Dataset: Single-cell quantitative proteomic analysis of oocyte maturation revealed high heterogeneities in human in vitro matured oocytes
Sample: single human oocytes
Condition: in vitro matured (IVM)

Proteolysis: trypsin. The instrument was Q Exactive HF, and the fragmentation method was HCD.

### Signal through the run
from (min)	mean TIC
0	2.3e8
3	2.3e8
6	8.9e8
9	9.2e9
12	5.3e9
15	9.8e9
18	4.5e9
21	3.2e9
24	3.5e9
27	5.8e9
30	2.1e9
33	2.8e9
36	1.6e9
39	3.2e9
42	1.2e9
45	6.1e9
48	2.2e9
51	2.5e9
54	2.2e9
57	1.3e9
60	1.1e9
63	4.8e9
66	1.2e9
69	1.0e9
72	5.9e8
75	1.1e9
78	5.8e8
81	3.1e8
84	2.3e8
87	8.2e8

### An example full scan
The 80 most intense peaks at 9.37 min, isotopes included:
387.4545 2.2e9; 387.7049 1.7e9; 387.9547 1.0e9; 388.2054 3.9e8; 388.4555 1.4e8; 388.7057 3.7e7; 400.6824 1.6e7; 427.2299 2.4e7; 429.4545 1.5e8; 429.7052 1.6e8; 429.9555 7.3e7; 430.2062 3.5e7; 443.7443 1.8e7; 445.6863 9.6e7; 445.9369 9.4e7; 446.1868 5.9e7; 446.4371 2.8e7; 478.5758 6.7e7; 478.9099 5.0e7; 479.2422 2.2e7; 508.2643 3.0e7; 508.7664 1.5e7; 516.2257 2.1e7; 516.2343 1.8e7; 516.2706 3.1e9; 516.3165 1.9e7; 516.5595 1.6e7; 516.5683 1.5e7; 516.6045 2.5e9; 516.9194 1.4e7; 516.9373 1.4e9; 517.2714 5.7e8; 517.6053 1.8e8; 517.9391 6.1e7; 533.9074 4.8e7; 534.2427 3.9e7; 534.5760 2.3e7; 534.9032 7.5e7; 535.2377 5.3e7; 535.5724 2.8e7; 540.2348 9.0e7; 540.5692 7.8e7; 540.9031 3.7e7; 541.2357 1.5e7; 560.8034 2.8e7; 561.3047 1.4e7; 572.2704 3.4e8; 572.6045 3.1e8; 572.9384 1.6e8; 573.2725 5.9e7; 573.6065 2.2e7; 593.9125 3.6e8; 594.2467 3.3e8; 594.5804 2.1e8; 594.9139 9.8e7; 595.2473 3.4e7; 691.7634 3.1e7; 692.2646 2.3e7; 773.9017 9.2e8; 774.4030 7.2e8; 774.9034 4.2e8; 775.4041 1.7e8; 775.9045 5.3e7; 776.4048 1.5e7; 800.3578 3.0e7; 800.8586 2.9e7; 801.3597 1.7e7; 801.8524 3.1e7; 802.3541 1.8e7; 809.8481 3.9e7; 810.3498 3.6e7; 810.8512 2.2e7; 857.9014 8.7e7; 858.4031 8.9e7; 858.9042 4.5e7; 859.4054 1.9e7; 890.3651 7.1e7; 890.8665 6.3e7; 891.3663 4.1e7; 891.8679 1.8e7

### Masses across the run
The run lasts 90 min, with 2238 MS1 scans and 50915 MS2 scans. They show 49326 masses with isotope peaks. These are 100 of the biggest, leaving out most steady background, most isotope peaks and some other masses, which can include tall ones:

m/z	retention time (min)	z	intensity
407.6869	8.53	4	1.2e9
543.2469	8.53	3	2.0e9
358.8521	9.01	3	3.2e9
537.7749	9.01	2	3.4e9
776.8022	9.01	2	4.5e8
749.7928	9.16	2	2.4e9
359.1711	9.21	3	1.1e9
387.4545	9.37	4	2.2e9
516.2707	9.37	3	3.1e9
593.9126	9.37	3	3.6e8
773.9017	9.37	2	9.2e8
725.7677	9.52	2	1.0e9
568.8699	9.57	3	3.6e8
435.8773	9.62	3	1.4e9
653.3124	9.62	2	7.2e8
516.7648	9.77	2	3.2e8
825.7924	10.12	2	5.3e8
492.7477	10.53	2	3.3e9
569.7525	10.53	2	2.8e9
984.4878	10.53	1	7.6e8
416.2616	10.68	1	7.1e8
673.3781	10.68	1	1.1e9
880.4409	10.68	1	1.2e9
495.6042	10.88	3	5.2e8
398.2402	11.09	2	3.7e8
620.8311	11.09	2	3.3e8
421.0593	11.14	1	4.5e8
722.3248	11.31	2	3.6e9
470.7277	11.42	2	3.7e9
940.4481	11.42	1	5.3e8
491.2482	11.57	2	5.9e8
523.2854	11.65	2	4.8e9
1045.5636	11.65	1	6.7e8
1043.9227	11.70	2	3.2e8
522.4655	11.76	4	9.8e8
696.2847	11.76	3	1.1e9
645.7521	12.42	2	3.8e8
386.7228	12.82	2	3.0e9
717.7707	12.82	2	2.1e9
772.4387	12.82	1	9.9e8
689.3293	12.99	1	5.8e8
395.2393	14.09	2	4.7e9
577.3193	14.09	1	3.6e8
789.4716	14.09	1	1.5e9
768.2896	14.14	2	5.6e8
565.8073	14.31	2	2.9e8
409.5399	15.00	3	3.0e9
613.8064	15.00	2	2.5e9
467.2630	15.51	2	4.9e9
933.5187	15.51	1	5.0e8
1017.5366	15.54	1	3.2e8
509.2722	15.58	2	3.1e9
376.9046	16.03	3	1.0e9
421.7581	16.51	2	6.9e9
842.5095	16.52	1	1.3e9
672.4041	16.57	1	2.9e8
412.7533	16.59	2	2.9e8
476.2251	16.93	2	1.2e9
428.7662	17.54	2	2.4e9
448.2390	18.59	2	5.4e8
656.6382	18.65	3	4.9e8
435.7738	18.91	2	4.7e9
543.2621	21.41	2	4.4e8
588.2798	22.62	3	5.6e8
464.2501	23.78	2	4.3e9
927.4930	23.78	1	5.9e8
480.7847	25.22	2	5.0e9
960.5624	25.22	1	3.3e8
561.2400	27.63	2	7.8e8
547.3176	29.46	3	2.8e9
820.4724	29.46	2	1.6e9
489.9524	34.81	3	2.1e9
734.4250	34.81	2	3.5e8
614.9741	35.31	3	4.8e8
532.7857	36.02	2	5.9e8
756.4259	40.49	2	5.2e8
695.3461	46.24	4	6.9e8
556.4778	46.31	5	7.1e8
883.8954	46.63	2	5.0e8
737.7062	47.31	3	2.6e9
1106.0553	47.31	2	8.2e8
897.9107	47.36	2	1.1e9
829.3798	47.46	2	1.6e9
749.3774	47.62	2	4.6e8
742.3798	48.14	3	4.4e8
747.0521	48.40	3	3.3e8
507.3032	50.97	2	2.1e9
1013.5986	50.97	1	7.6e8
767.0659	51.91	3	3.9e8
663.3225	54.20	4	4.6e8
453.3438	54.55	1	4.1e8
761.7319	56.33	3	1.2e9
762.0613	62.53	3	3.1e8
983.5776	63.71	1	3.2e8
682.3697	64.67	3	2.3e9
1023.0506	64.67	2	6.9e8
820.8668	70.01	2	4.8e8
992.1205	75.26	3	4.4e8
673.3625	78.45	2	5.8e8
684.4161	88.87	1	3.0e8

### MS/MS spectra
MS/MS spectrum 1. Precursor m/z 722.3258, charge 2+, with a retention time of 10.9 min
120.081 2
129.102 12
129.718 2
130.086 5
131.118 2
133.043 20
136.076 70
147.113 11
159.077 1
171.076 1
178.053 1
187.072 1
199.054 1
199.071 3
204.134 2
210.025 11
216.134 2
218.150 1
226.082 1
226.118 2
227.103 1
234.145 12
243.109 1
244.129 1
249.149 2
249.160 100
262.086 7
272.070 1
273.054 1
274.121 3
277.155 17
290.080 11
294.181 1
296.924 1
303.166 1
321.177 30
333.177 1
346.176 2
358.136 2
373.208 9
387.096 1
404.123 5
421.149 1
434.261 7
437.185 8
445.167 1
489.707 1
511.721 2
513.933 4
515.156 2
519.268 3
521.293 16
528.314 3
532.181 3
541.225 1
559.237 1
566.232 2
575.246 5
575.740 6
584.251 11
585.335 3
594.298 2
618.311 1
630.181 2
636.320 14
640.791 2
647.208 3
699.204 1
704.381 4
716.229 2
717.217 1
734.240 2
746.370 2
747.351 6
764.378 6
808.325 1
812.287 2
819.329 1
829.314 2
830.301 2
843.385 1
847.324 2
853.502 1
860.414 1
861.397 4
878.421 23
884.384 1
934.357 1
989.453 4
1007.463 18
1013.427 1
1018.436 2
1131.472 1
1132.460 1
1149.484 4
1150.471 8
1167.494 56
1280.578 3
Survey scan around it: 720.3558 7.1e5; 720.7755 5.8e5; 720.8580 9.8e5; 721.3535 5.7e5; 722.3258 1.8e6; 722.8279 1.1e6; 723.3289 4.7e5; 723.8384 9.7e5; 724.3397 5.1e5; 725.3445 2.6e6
Putative peptide: YIC[+57.0215]ENQDSISSK
Estimated confidence: firm
Protein: Albumin (ALB, P02768)
Interpreted peaks:
147.11 → y(1)
234.15 → y(2)
321.18 → y(3)
434.26 → y(4)
521.29 → y(5)
636.32 → y(6)
764.38 → y(7)
878.42 → y(8)
1007.46 → y(9)
1167.49 → y(10)
584.25 → y(10)^2
1280.58 → y(11)
640.79 → y(11)^2
277.16 → b(2)
437.19 → b(3)
566.23 → b(4)
808.33 → b(6)
129.10 → y(1)-H2O
130.09 → y(1)-NH3
216.13 → y(2)-H2O
303.17 → y(3)-H2O
618.31 → y(6)-H2O
746.37 → y(7)-H2O
747.35 → y(7)-NH3
860.41 → y(8)-H2O
861.40 → y(8)-NH3
989.45 → y(9)-H2O
1149.48 → y(10)-H2O
1150.47 → y(10)-NH3
575.25 → y(10)-H2O^2
575.74 → y(10)-NH3^2
249.16 → a(2)
243.11 → int. NQ
262.09 → int. C[+57.0215]E-CO
272.07 → int. C[+57.0215]E-H2O
274.12 → int. IC[+57.0215]
290.08 → int. C[+57.0215]E
358.14 → int. NQD
404.12 → int. C[+57.0215]EN
445.17 → int. NQDS
532.18 → int. C[+57.0215]ENQ
133.04 → immonium C(cam)
136.08 → immonium Y

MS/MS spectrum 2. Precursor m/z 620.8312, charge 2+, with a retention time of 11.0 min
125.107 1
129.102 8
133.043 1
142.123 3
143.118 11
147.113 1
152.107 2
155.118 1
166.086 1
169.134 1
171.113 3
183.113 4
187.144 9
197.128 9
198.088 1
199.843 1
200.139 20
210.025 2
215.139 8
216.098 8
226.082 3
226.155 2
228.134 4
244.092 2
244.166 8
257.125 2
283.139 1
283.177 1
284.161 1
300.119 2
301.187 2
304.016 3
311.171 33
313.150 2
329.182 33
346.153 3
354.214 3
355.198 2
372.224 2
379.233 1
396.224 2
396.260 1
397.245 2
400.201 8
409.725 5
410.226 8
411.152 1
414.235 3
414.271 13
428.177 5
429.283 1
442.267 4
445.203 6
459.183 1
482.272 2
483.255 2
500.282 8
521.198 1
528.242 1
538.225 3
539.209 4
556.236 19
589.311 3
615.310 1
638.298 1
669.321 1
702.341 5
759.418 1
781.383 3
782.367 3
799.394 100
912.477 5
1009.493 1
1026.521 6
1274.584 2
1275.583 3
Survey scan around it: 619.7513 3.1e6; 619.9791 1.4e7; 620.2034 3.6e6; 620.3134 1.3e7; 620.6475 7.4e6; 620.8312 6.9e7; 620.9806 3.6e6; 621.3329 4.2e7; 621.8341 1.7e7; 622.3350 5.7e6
Putative peptide: LTNIPSDQQPK
Estimated confidence: firm
Protein: Inactive protein-arginine deiminase type-6 (PADI6, Q6TGC4)
Interpreted peaks:
147.11 → y(1)
244.17 → y(2)
372.22 → y(3)
500.28 → y(4)
615.31 → y(5)
702.34 → y(6)
799.39 → y(7)
400.20 → y(7)^2
912.48 → y(8)
1026.52 → y(9)
215.14 → b(2)
329.18 → b(3)
442.27 → b(4)
129.10 → y(1)-H2O
226.16 → y(2)-H2O
354.21 → y(3)-H2O
355.20 → y(3)-NH3
482.27 → y(4)-H2O
483.26 → y(4)-NH3
781.38 → y(7)-H2O
782.37 → y(7)-NH3
1009.49 → y(9)-NH3
197.13 → b(2)-H2O
311.17 → b(3)-H2O
187.14 → a(2)
301.19 → a(3)
414.27 → a(4)
198.09 → int. TN-H2O
216.10 → int. TN
244.09 → int. DQ
257.13 → int. QQ
300.12 → int. PSD
428.18 → int. PSDQ
459.18 → int. SDQQ
556.24 → int. PSDQQ
Likely interfering peptide: AVGDKLPEC[+57.0215]EAVC[+57.0215]GKPK (3+, m/z 619.98): b(2) 171.11, b(3) 228.13, y(4) 429.28, y(5) 589.31, y(7) 759.42, y(11) 1274.58

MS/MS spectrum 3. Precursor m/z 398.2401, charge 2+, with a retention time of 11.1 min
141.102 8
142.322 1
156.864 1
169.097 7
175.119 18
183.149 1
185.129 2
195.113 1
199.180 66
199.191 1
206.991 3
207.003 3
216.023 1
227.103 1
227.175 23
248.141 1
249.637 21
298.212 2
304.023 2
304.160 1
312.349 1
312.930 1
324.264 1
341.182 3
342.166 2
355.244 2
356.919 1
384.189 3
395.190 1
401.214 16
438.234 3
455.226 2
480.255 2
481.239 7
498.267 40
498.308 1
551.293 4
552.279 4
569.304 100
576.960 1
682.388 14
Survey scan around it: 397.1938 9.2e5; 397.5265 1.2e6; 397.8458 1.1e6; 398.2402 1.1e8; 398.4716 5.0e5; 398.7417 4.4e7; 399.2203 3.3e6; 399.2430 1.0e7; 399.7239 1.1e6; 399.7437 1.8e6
Putative peptide: IIAPPER
Estimated confidence: firm
Protein: Actin, cytoplasmic 2 (ACTG1, P63261) (or a close relative)
Interpreted peaks:
175.12 → y(1)
304.16 → y(2)
401.21 → y(3)
498.27 → y(4)
249.64 → y(4)^2
569.30 → y(5)
682.39 → y(6)
227.18 → b(2)
298.21 → b(3)
384.19 → y(3)-NH3
480.26 → y(4)-H2O
481.24 → y(4)-NH3
551.29 → y(5)-H2O
552.28 → y(5)-NH3
199.18 → a(2)
141.10 → int. AP-CO
169.10 → int. AP
185.13 → int. IA
195.11 → int. PP
227.10 → int. PE
395.19 → int. APPE

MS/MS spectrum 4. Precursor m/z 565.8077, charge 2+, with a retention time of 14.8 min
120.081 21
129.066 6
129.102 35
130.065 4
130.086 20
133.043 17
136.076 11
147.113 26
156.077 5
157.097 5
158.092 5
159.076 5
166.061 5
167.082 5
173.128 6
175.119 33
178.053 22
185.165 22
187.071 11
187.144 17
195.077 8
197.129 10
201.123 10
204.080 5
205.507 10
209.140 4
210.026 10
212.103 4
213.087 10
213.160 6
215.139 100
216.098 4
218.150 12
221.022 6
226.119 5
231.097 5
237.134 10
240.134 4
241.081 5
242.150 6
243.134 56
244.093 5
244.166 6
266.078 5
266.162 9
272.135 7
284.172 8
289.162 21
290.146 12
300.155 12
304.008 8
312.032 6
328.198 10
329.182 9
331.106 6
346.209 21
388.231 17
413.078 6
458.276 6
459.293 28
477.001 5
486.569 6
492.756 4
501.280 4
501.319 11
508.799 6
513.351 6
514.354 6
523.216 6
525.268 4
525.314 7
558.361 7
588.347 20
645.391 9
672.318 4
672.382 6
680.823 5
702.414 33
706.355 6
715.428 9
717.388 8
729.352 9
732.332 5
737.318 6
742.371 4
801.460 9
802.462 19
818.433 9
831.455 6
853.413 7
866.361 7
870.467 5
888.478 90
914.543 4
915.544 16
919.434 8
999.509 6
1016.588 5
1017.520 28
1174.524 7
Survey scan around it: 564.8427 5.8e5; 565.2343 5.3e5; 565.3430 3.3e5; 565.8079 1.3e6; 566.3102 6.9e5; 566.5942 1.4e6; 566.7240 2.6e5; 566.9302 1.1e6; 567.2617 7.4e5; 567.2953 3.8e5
Putative peptide: IEGEGSVLQAK
Estimated confidence: firm
Protein: Major vault protein (MVP, Q14764)
Interpreted peaks:
147.11 → y(1)
218.15 → y(2)
346.21 → y(3)
459.29 → y(4)
558.36 → y(5)
645.39 → y(6)
702.41 → y(7)
831.46 → y(8)
888.48 → y(9)
1017.52 → y(10)
243.13 → b(2)
300.16 → b(3)
672.32 → b(7)
129.10 → y(1)-H2O
130.09 → y(1)-NH3
201.12 → y(2)-NH3
328.20 → y(3)-H2O
329.18 → y(3)-NH3
870.47 → y(9)-H2O
999.51 → y(10)-H2O
215.14 → a(2)
159.08 → int. EG-CO
185.17 → int. VL-CO
187.07 → int. EG
213.16 → int. VL
242.15 → int. LQ
244.09 → int. GEG

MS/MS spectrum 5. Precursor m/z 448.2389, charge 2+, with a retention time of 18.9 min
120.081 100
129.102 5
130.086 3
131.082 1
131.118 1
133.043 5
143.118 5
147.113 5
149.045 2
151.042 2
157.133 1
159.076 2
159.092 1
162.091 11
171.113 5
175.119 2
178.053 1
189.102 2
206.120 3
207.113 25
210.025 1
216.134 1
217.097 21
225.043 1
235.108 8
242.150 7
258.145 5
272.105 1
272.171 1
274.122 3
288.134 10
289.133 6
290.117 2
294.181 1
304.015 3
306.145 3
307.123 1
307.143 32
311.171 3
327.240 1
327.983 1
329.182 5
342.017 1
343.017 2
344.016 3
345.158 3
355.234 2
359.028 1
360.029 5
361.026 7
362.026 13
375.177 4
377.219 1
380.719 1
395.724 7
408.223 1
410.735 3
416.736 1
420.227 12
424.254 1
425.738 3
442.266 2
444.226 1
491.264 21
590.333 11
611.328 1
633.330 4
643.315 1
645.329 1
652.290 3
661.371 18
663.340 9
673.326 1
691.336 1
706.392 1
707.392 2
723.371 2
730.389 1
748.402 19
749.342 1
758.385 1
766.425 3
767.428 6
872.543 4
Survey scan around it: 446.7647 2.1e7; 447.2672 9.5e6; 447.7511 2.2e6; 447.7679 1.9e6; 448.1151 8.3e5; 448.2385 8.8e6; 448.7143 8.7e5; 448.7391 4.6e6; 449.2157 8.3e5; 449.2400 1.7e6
Putative peptide: FSAVALC[+57.0215]K
Estimated confidence: firm
Protein: Ubiquitin carboxyl-terminal hydrolase isozyme L1 (UCHL1, P09936)
Interpreted peaks:
147.11 → y(1)
307.14 → y(2)
420.23 → y(3)
491.26 → y(4)
590.33 → y(5)
661.37 → y(6)
748.40 → y(7)
235.11 → b(2)
306.15 → b(3)
129.10 → y(1)-H2O
130.09 → y(1)-NH3
289.13 → y(2)-H2O
290.12 → y(2)-NH3
730.39 → y(7)-H2O
217.10 → b(2)-H2O
288.13 → b(3)-H2O
207.11 → a(2)
131.08 → int. SA-CO
143.12 → int. AV-CO
159.08 → int. SA
171.11 → int. AV
242.15 → int. AVA
258.15 → int. SAV
274.12 → int. LC[+57.0215]
329.18 → int. SAVA
345.16 → int. ALC[+57.0215]
355.23 → int. AVAL
444.23 → int. VALC[+57.0215]
120.08 → immonium F
133.04 → immonium C(cam)

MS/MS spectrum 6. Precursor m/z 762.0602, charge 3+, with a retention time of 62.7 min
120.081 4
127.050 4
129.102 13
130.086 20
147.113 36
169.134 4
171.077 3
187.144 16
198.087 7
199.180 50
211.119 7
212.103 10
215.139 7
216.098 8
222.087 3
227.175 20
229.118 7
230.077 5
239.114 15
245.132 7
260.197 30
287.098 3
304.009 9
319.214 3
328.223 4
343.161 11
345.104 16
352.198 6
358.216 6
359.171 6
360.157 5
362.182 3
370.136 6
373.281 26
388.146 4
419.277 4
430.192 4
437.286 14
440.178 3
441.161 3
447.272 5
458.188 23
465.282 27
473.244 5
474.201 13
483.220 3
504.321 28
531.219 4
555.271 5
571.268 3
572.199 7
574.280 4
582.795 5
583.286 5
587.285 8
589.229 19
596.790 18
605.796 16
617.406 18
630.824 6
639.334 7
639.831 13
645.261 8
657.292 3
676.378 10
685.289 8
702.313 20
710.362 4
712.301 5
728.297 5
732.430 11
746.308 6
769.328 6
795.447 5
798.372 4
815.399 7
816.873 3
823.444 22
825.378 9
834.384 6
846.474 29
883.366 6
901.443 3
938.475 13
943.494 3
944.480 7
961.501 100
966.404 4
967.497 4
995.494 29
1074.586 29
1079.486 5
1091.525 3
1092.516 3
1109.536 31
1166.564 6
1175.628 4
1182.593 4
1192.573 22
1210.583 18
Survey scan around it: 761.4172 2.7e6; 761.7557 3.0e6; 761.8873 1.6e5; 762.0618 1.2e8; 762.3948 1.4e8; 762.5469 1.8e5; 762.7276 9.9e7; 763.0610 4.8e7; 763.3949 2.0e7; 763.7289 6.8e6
Putative peptide: IITHPNFN[+0.9840]GNTLDNDIMLIK
Estimated confidence: firm
Protein: Trypsin (P00761, Sus scrofa), a common contaminant
Interpreted peaks:
147.11 → y(1)
260.20 → y(2)
373.28 → y(3)
187.14 → y(3)^2
504.32 → y(4)
617.41 → y(5)
732.43 → y(6)
846.47 → y(7)
961.50 → y(8)
1074.59 → y(9)
1175.63 → y(10)
227.18 → b(2)
328.22 → b(3)
465.28 → b(4)
676.38 → b(6)
823.44 → b(7)
938.48 → b(8)
995.49 → b(9)
1109.54 → b(10)
555.27 → b(10)^2
1210.58 → b(11)
605.80 → b(11)^2
834.38 → b(15)^2
129.10 → y(1)-H2O
130.09 → y(1)-NH3
943.49 → y(8)-H2O
944.48 → y(8)-NH3
901.44 → y(16)-H2O^2
447.27 → b(4)-H2O
1091.53 → b(10)-H2O
1092.52 → b(10)-NH3
1192.57 → b(11)-H2O
596.79 → b(11)-H2O^2
825.38 → b(15)-H2O^2
199.18 → a(2)
437.29 → a(4)
795.45 → a(7)
967.50 → a(9)
1182.59 → a(11)
198.09 → int. NT-H2O
211.12 → int. TH-CO
212.10 → int. PN
215.14 → int. IT
216.10 → int. NT
229.12 → int. LD
230.08 → int. DN
239.11 → int. TH
245.13 → int. IM
287.10 → int. N[+0.9840]GN
343.16 → int. LDN
345.10 → int. DND
352.20 → int. ITH
358.22 → int. IML
359.17 → int. PNF
360.16 → int. DIM
388.15 → int. N[+0.9840]GNT
458.19 → int. LDND
473.24 → int. DIML
474.20 → int. PNFN[+0.9840]
531.22 → int. PNFN[+0.9840]G
645.26 → int. PNFN[+0.9840]GN
120.08 → immonium F

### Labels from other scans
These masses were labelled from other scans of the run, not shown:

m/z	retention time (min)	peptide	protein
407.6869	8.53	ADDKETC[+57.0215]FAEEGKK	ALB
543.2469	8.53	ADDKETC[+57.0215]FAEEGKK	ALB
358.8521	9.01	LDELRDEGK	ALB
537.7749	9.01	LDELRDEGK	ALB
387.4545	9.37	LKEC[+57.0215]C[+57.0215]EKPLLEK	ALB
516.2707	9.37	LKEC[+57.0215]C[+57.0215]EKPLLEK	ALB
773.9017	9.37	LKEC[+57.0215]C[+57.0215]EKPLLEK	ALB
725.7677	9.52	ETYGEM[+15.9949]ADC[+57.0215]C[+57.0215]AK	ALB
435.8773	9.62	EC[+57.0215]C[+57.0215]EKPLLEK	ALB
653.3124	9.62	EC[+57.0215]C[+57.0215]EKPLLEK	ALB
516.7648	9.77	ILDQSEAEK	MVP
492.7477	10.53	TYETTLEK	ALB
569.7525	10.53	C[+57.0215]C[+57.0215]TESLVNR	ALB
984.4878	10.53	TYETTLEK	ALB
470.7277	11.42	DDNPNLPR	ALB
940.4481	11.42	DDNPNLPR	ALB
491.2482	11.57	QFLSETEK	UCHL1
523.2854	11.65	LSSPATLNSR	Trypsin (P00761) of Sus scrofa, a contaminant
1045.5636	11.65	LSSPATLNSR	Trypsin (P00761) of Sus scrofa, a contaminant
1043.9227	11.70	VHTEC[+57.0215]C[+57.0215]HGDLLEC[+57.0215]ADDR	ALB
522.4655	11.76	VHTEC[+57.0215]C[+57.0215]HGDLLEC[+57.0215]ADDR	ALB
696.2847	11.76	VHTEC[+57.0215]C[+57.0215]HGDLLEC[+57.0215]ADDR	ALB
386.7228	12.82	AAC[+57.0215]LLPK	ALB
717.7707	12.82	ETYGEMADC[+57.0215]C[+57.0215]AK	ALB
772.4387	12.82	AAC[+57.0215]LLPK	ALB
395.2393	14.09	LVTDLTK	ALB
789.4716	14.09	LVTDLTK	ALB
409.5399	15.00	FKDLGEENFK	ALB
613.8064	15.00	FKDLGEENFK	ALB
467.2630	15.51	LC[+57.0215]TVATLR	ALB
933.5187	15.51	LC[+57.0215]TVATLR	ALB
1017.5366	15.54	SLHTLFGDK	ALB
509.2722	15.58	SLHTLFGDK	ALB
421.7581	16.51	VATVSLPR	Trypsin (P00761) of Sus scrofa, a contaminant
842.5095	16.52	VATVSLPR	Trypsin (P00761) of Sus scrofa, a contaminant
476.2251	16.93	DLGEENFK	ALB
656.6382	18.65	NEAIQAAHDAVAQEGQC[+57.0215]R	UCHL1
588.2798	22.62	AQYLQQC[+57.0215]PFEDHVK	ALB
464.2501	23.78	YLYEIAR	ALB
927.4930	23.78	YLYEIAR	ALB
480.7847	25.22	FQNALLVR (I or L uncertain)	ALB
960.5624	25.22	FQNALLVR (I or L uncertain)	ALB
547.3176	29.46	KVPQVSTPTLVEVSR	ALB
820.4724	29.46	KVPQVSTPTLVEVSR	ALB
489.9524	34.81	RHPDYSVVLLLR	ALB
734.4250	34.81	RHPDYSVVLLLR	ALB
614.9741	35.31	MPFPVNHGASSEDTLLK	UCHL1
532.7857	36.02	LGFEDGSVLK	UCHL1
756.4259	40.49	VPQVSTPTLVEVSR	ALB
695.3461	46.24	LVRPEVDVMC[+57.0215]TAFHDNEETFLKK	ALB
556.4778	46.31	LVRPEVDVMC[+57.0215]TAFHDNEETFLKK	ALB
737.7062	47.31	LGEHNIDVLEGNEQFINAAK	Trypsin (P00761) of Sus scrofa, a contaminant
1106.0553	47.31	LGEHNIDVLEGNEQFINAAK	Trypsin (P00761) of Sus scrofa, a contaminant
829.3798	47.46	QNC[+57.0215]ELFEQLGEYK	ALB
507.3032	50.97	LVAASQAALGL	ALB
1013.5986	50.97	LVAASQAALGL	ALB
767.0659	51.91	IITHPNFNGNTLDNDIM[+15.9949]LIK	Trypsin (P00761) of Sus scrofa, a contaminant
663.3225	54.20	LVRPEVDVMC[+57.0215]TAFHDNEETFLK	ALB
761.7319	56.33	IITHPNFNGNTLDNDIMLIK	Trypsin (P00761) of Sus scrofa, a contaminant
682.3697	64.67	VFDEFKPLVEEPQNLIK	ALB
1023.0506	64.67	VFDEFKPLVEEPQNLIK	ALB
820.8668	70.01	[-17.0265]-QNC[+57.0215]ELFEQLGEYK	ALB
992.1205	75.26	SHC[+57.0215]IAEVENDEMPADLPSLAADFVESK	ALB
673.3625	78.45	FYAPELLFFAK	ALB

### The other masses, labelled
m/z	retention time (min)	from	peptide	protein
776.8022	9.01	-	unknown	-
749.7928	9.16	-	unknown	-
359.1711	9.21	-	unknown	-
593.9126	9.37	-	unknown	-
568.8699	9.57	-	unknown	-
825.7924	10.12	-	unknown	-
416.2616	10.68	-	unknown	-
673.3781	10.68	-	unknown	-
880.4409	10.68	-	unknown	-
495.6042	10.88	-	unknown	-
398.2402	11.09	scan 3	IIAPPER	ACTG1 (or a close relative)
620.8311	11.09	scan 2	LTNIPSDQQPK	PADI6
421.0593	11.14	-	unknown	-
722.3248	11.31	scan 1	YIC[+57.0215]ENQDSISSK	ALB
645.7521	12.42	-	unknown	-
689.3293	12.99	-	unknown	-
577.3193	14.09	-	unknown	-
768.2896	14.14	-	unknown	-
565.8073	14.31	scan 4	IEGEGSVLQAK	MVP
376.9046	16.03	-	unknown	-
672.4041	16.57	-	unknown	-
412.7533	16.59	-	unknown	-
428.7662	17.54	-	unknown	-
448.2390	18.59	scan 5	FSAVALC[+57.0215]K	UCHL1
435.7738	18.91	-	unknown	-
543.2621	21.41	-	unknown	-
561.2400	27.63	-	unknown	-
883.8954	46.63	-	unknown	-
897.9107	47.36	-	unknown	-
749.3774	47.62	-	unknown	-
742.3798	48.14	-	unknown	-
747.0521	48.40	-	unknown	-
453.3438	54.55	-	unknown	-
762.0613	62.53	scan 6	IITHPNFN[+0.9840]GNTLDNDIMLIK	Trypsin (P00761) of Sus scrofa, a contaminant
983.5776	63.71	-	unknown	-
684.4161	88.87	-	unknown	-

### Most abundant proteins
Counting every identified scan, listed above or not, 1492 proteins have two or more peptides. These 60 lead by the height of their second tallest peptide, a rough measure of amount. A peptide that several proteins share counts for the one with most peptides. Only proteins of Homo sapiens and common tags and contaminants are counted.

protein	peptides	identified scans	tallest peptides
Albumin (ALB, P02768)	179	1662	5.0e9 4.9e9 4.7e9
Trypsin (P00761, Sus scrofa), a common contaminant	42	293	6.9e9 4.8e9 2.6e9
Ubiquitin carboxyl-terminal hydrolase isozyme L1 (UCHL1, P09936)	37	162	5.9e8 5.9e8 5.5e8
Major vault protein (MVP, Q14764)	82	270	3.2e8 2.9e8 2.6e8
Inactive protein-arginine deiminase type-6 (PADI6, Q6TGC4)	60	235	3.3e8 2.7e8 2.4e8
Actin, cytoplasmic 2 (ACTG1, P63261)	28	106	3.7e8 1.9e8 1.5e8
T-cell leukemia/lymphoma protein 1A (TCL1A, P56279)	6	24	2.1e8 1.8e8 1.8e8
NACHT, LRR and PYD domains-containing protein 2 (NLRP2, Q9NX02)	87	187	2.0e8 1.6e8 1.3e8
Endoplasmic reticulum chaperone BiP (HSPA5, P11021)	40	92	2.3e8 1.4e8 7.8e7
Aldo-keto reductase family 1 member B1 (AKR1B1, P15121)	16	41	1.4e8 1.3e8 1.0e8
Heat shock protein HSP 90-alpha (HSP90AA1, P07900)	52	137	1.2e8 1.2e8 1.0e8
NACHT, LRR and PYD domains-containing protein 13 (NLRP13, Q86W25)	62	121	1.1e8 1.0e8 9.6e7
Haptoglobin (HP, P00738)	30	79	1.3e8 9.6e7 9.5e7
NACHT, LRR and PYD domains-containing protein 5 (NLRP5, P59047)	63	201	8.8e7 8.5e7 8.3e7
Transducin-like enhancer protein 6 (TLE6, Q9H808)	30	86	8.8e7 7.6e7 5.2e7
Heat shock protein beta-1 (HSPB1, P04792)	19	43	7.6e7 7.3e7 6.1e7
Ubiquitin-ribosomal protein eS31 fusion protein (RPS27A, P62979)	8	14	1.0e8 7.1e7 2.5e7
Heat shock cognate 71 kDa protein (HSPA8, P11142)	32	97	8.2e7 6.7e7 6.5e7
Parkinson disease protein 7 (PARK7, Q99497)	23	42	1.0e8 6.5e7 6.5e7
Adenosine 5'-monophosphoramidase HINT1 (HINT1, P49773)	11	20	6.4e7 6.4e7 1.9e7
Elongation factor 1-alpha 1 (EEF1A1, P68104) (or a close relative)	20	37	7.0e7 6.3e7 4.5e7
NACHT, LRR and PYD domains-containing protein 11 (NLRP11, P59045)	49	120	6.8e7 6.2e7 5.6e7
Quinone oxidoreductase (CRYZ, Q08257)	18	32	7.4e7 6.0e7 3.8e7
NACHT, LRR and PYD domains-containing protein 7 (NLRP7, Q8WX94)	52	94	6.4e7 5.8e7 5.6e7
10 kDa heat shock protein, mitochondrial (HSPE1, P61604)	9	17	6.6e7 5.8e7 4.5e7
Programmed cell death protein 5 (PDCD5, O14737)	14	34	9.9e7 5.6e7 5.4e7
Ketimine reductase mu-crystallin (CRYM, Q14894)	13	32	6.4e7 5.6e7 4.1e7
KH domain-containing protein 3 (KHDC3L, Q587J8)	21	58	2.1e8 5.4e7 3.5e7
Protein disulfide-isomerase A4 (PDIA4, P13667)	48	81	7.9e7 5.2e7 4.2e7
Bisphosphoglycerate mutase (BPGM, P07738)	17	23	5.4e7 5.2e7 2.7e7
Endoplasmin (HSP90B1, P14625)	42	80	5.6e7 4.8e7 4.8e7
Protein disulfide-isomerase A3 (PDIA3, P30101)	36	62	5.4e7 4.8e7 4.2e7
Galectin-1 (LGALS1, P09382)	12	32	5.5e7 4.8e7 3.9e7
Tubulin beta-8 chain (TUBB8, Q3ZCM7)	27	66	7.1e7 4.7e7 3.6e7
NACHT, LRR and PYD domains-containing protein 9 (NLRP9, Q7RTR0)	54	92	7.0e7 4.5e7 3.7e7
Pyruvate kinase PKM (PKM, P14618)	45	77	8.9e7 4.4e7 4.3e7
60 kDa heat shock protein, mitochondrial (HSPD1, P10809)	28	39	6.9e7 4.3e7 4.2e7
Oocyte-expressed protein homolog (OOEP, A6NGQ2)	8	16	4.4e7 4.3e7 4.0e7
ATPase family AAA domain-containing protein 3C (ATAD3C, Q5T2N8)	28	52	4.2e7 4.1e7 3.8e7
Arginase-2, mitochondrial (ARG2, P78540)	21	44	4.1e7 3.9e7 3.1e7
Dihydrolipoyllysine-residue succinyltransferase component of 2-oxoglutarate dehydrogenase complex, mitochondrial (DLST, P36957)	18	33	4.0e7 3.8e7 3.2e7
Phosphoglycerate kinase 1 (PGK1, P00558)	29	46	4.1e7 3.7e7 3.3e7
Triosephosphate isomerase (TPI1, P60174)	19	27	3.8e7 3.7e7 3.2e7
Glucose-6-phosphate 1-dehydrogenase (G6PD, P11413)	39	62	5.2e7 3.6e7 3.5e7
Glyceraldehyde-3-phosphate dehydrogenase (GAPDH, P04406)	23	51	4.0e7 3.6e7 3.2e7
Spermine synthase (SMS, P52788)	13	30	4.0e7 3.1e7 2.2e7
Fumarate hydratase, mitochondrial (FH, P07954)	20	28	3.8e7 3.1e7 1.6e7
Thymosin beta-4 (TMSB4X, P62328)	6	9	5.5e7 3.1e7 1.1e7
Calreticulin (CALR, P27797)	20	37	3.1e7 3.0e7 2.5e7
Peptidyl-prolyl cis-trans isomerase A (PPIA, P62937)	13	33	3.6e7 3.0e7 2.8e7
Heat shock 70 kDa protein 1A (HSPA1A, P0DMV8)	26	41	4.9e7 2.9e7 2.2e7
L-lactate dehydrogenase A-like 6A (LDHAL6A, Q6ZMR3)	19	25	3.4e7 2.9e7 1.8e7
Tubulin alpha-4A chain (TUBA4A, P68366)	20	45	2.9e7 2.7e7 2.5e7
Adenosylhomocysteinase (AHCY, P23526)	18	28	2.9e7 2.7e7 2.7e7
Glutathione S-transferase Mu 3 (GSTM3, P21266)	16	49	3.1e7 2.6e7 1.8e7
Ezrin (EZR, P15311)	28	41	2.9e7 2.6e7 1.7e7
Glycogenin-1 (GYG1, P46976)	12	26	4.4e7 2.6e7 2.4e7
ADP/ATP translocase 2 (SLC25A5, P05141)	17	20	3.3e7 2.6e7 2.5e7
6-phosphogluconate dehydrogenase, decarboxylating (PGD, P52209)	21	31	2.7e7 2.5e7 2.3e7
Lactoylglutathione lyase (GLO1, Q04760)	16	31	5.9e7 2.5e7 2.5e7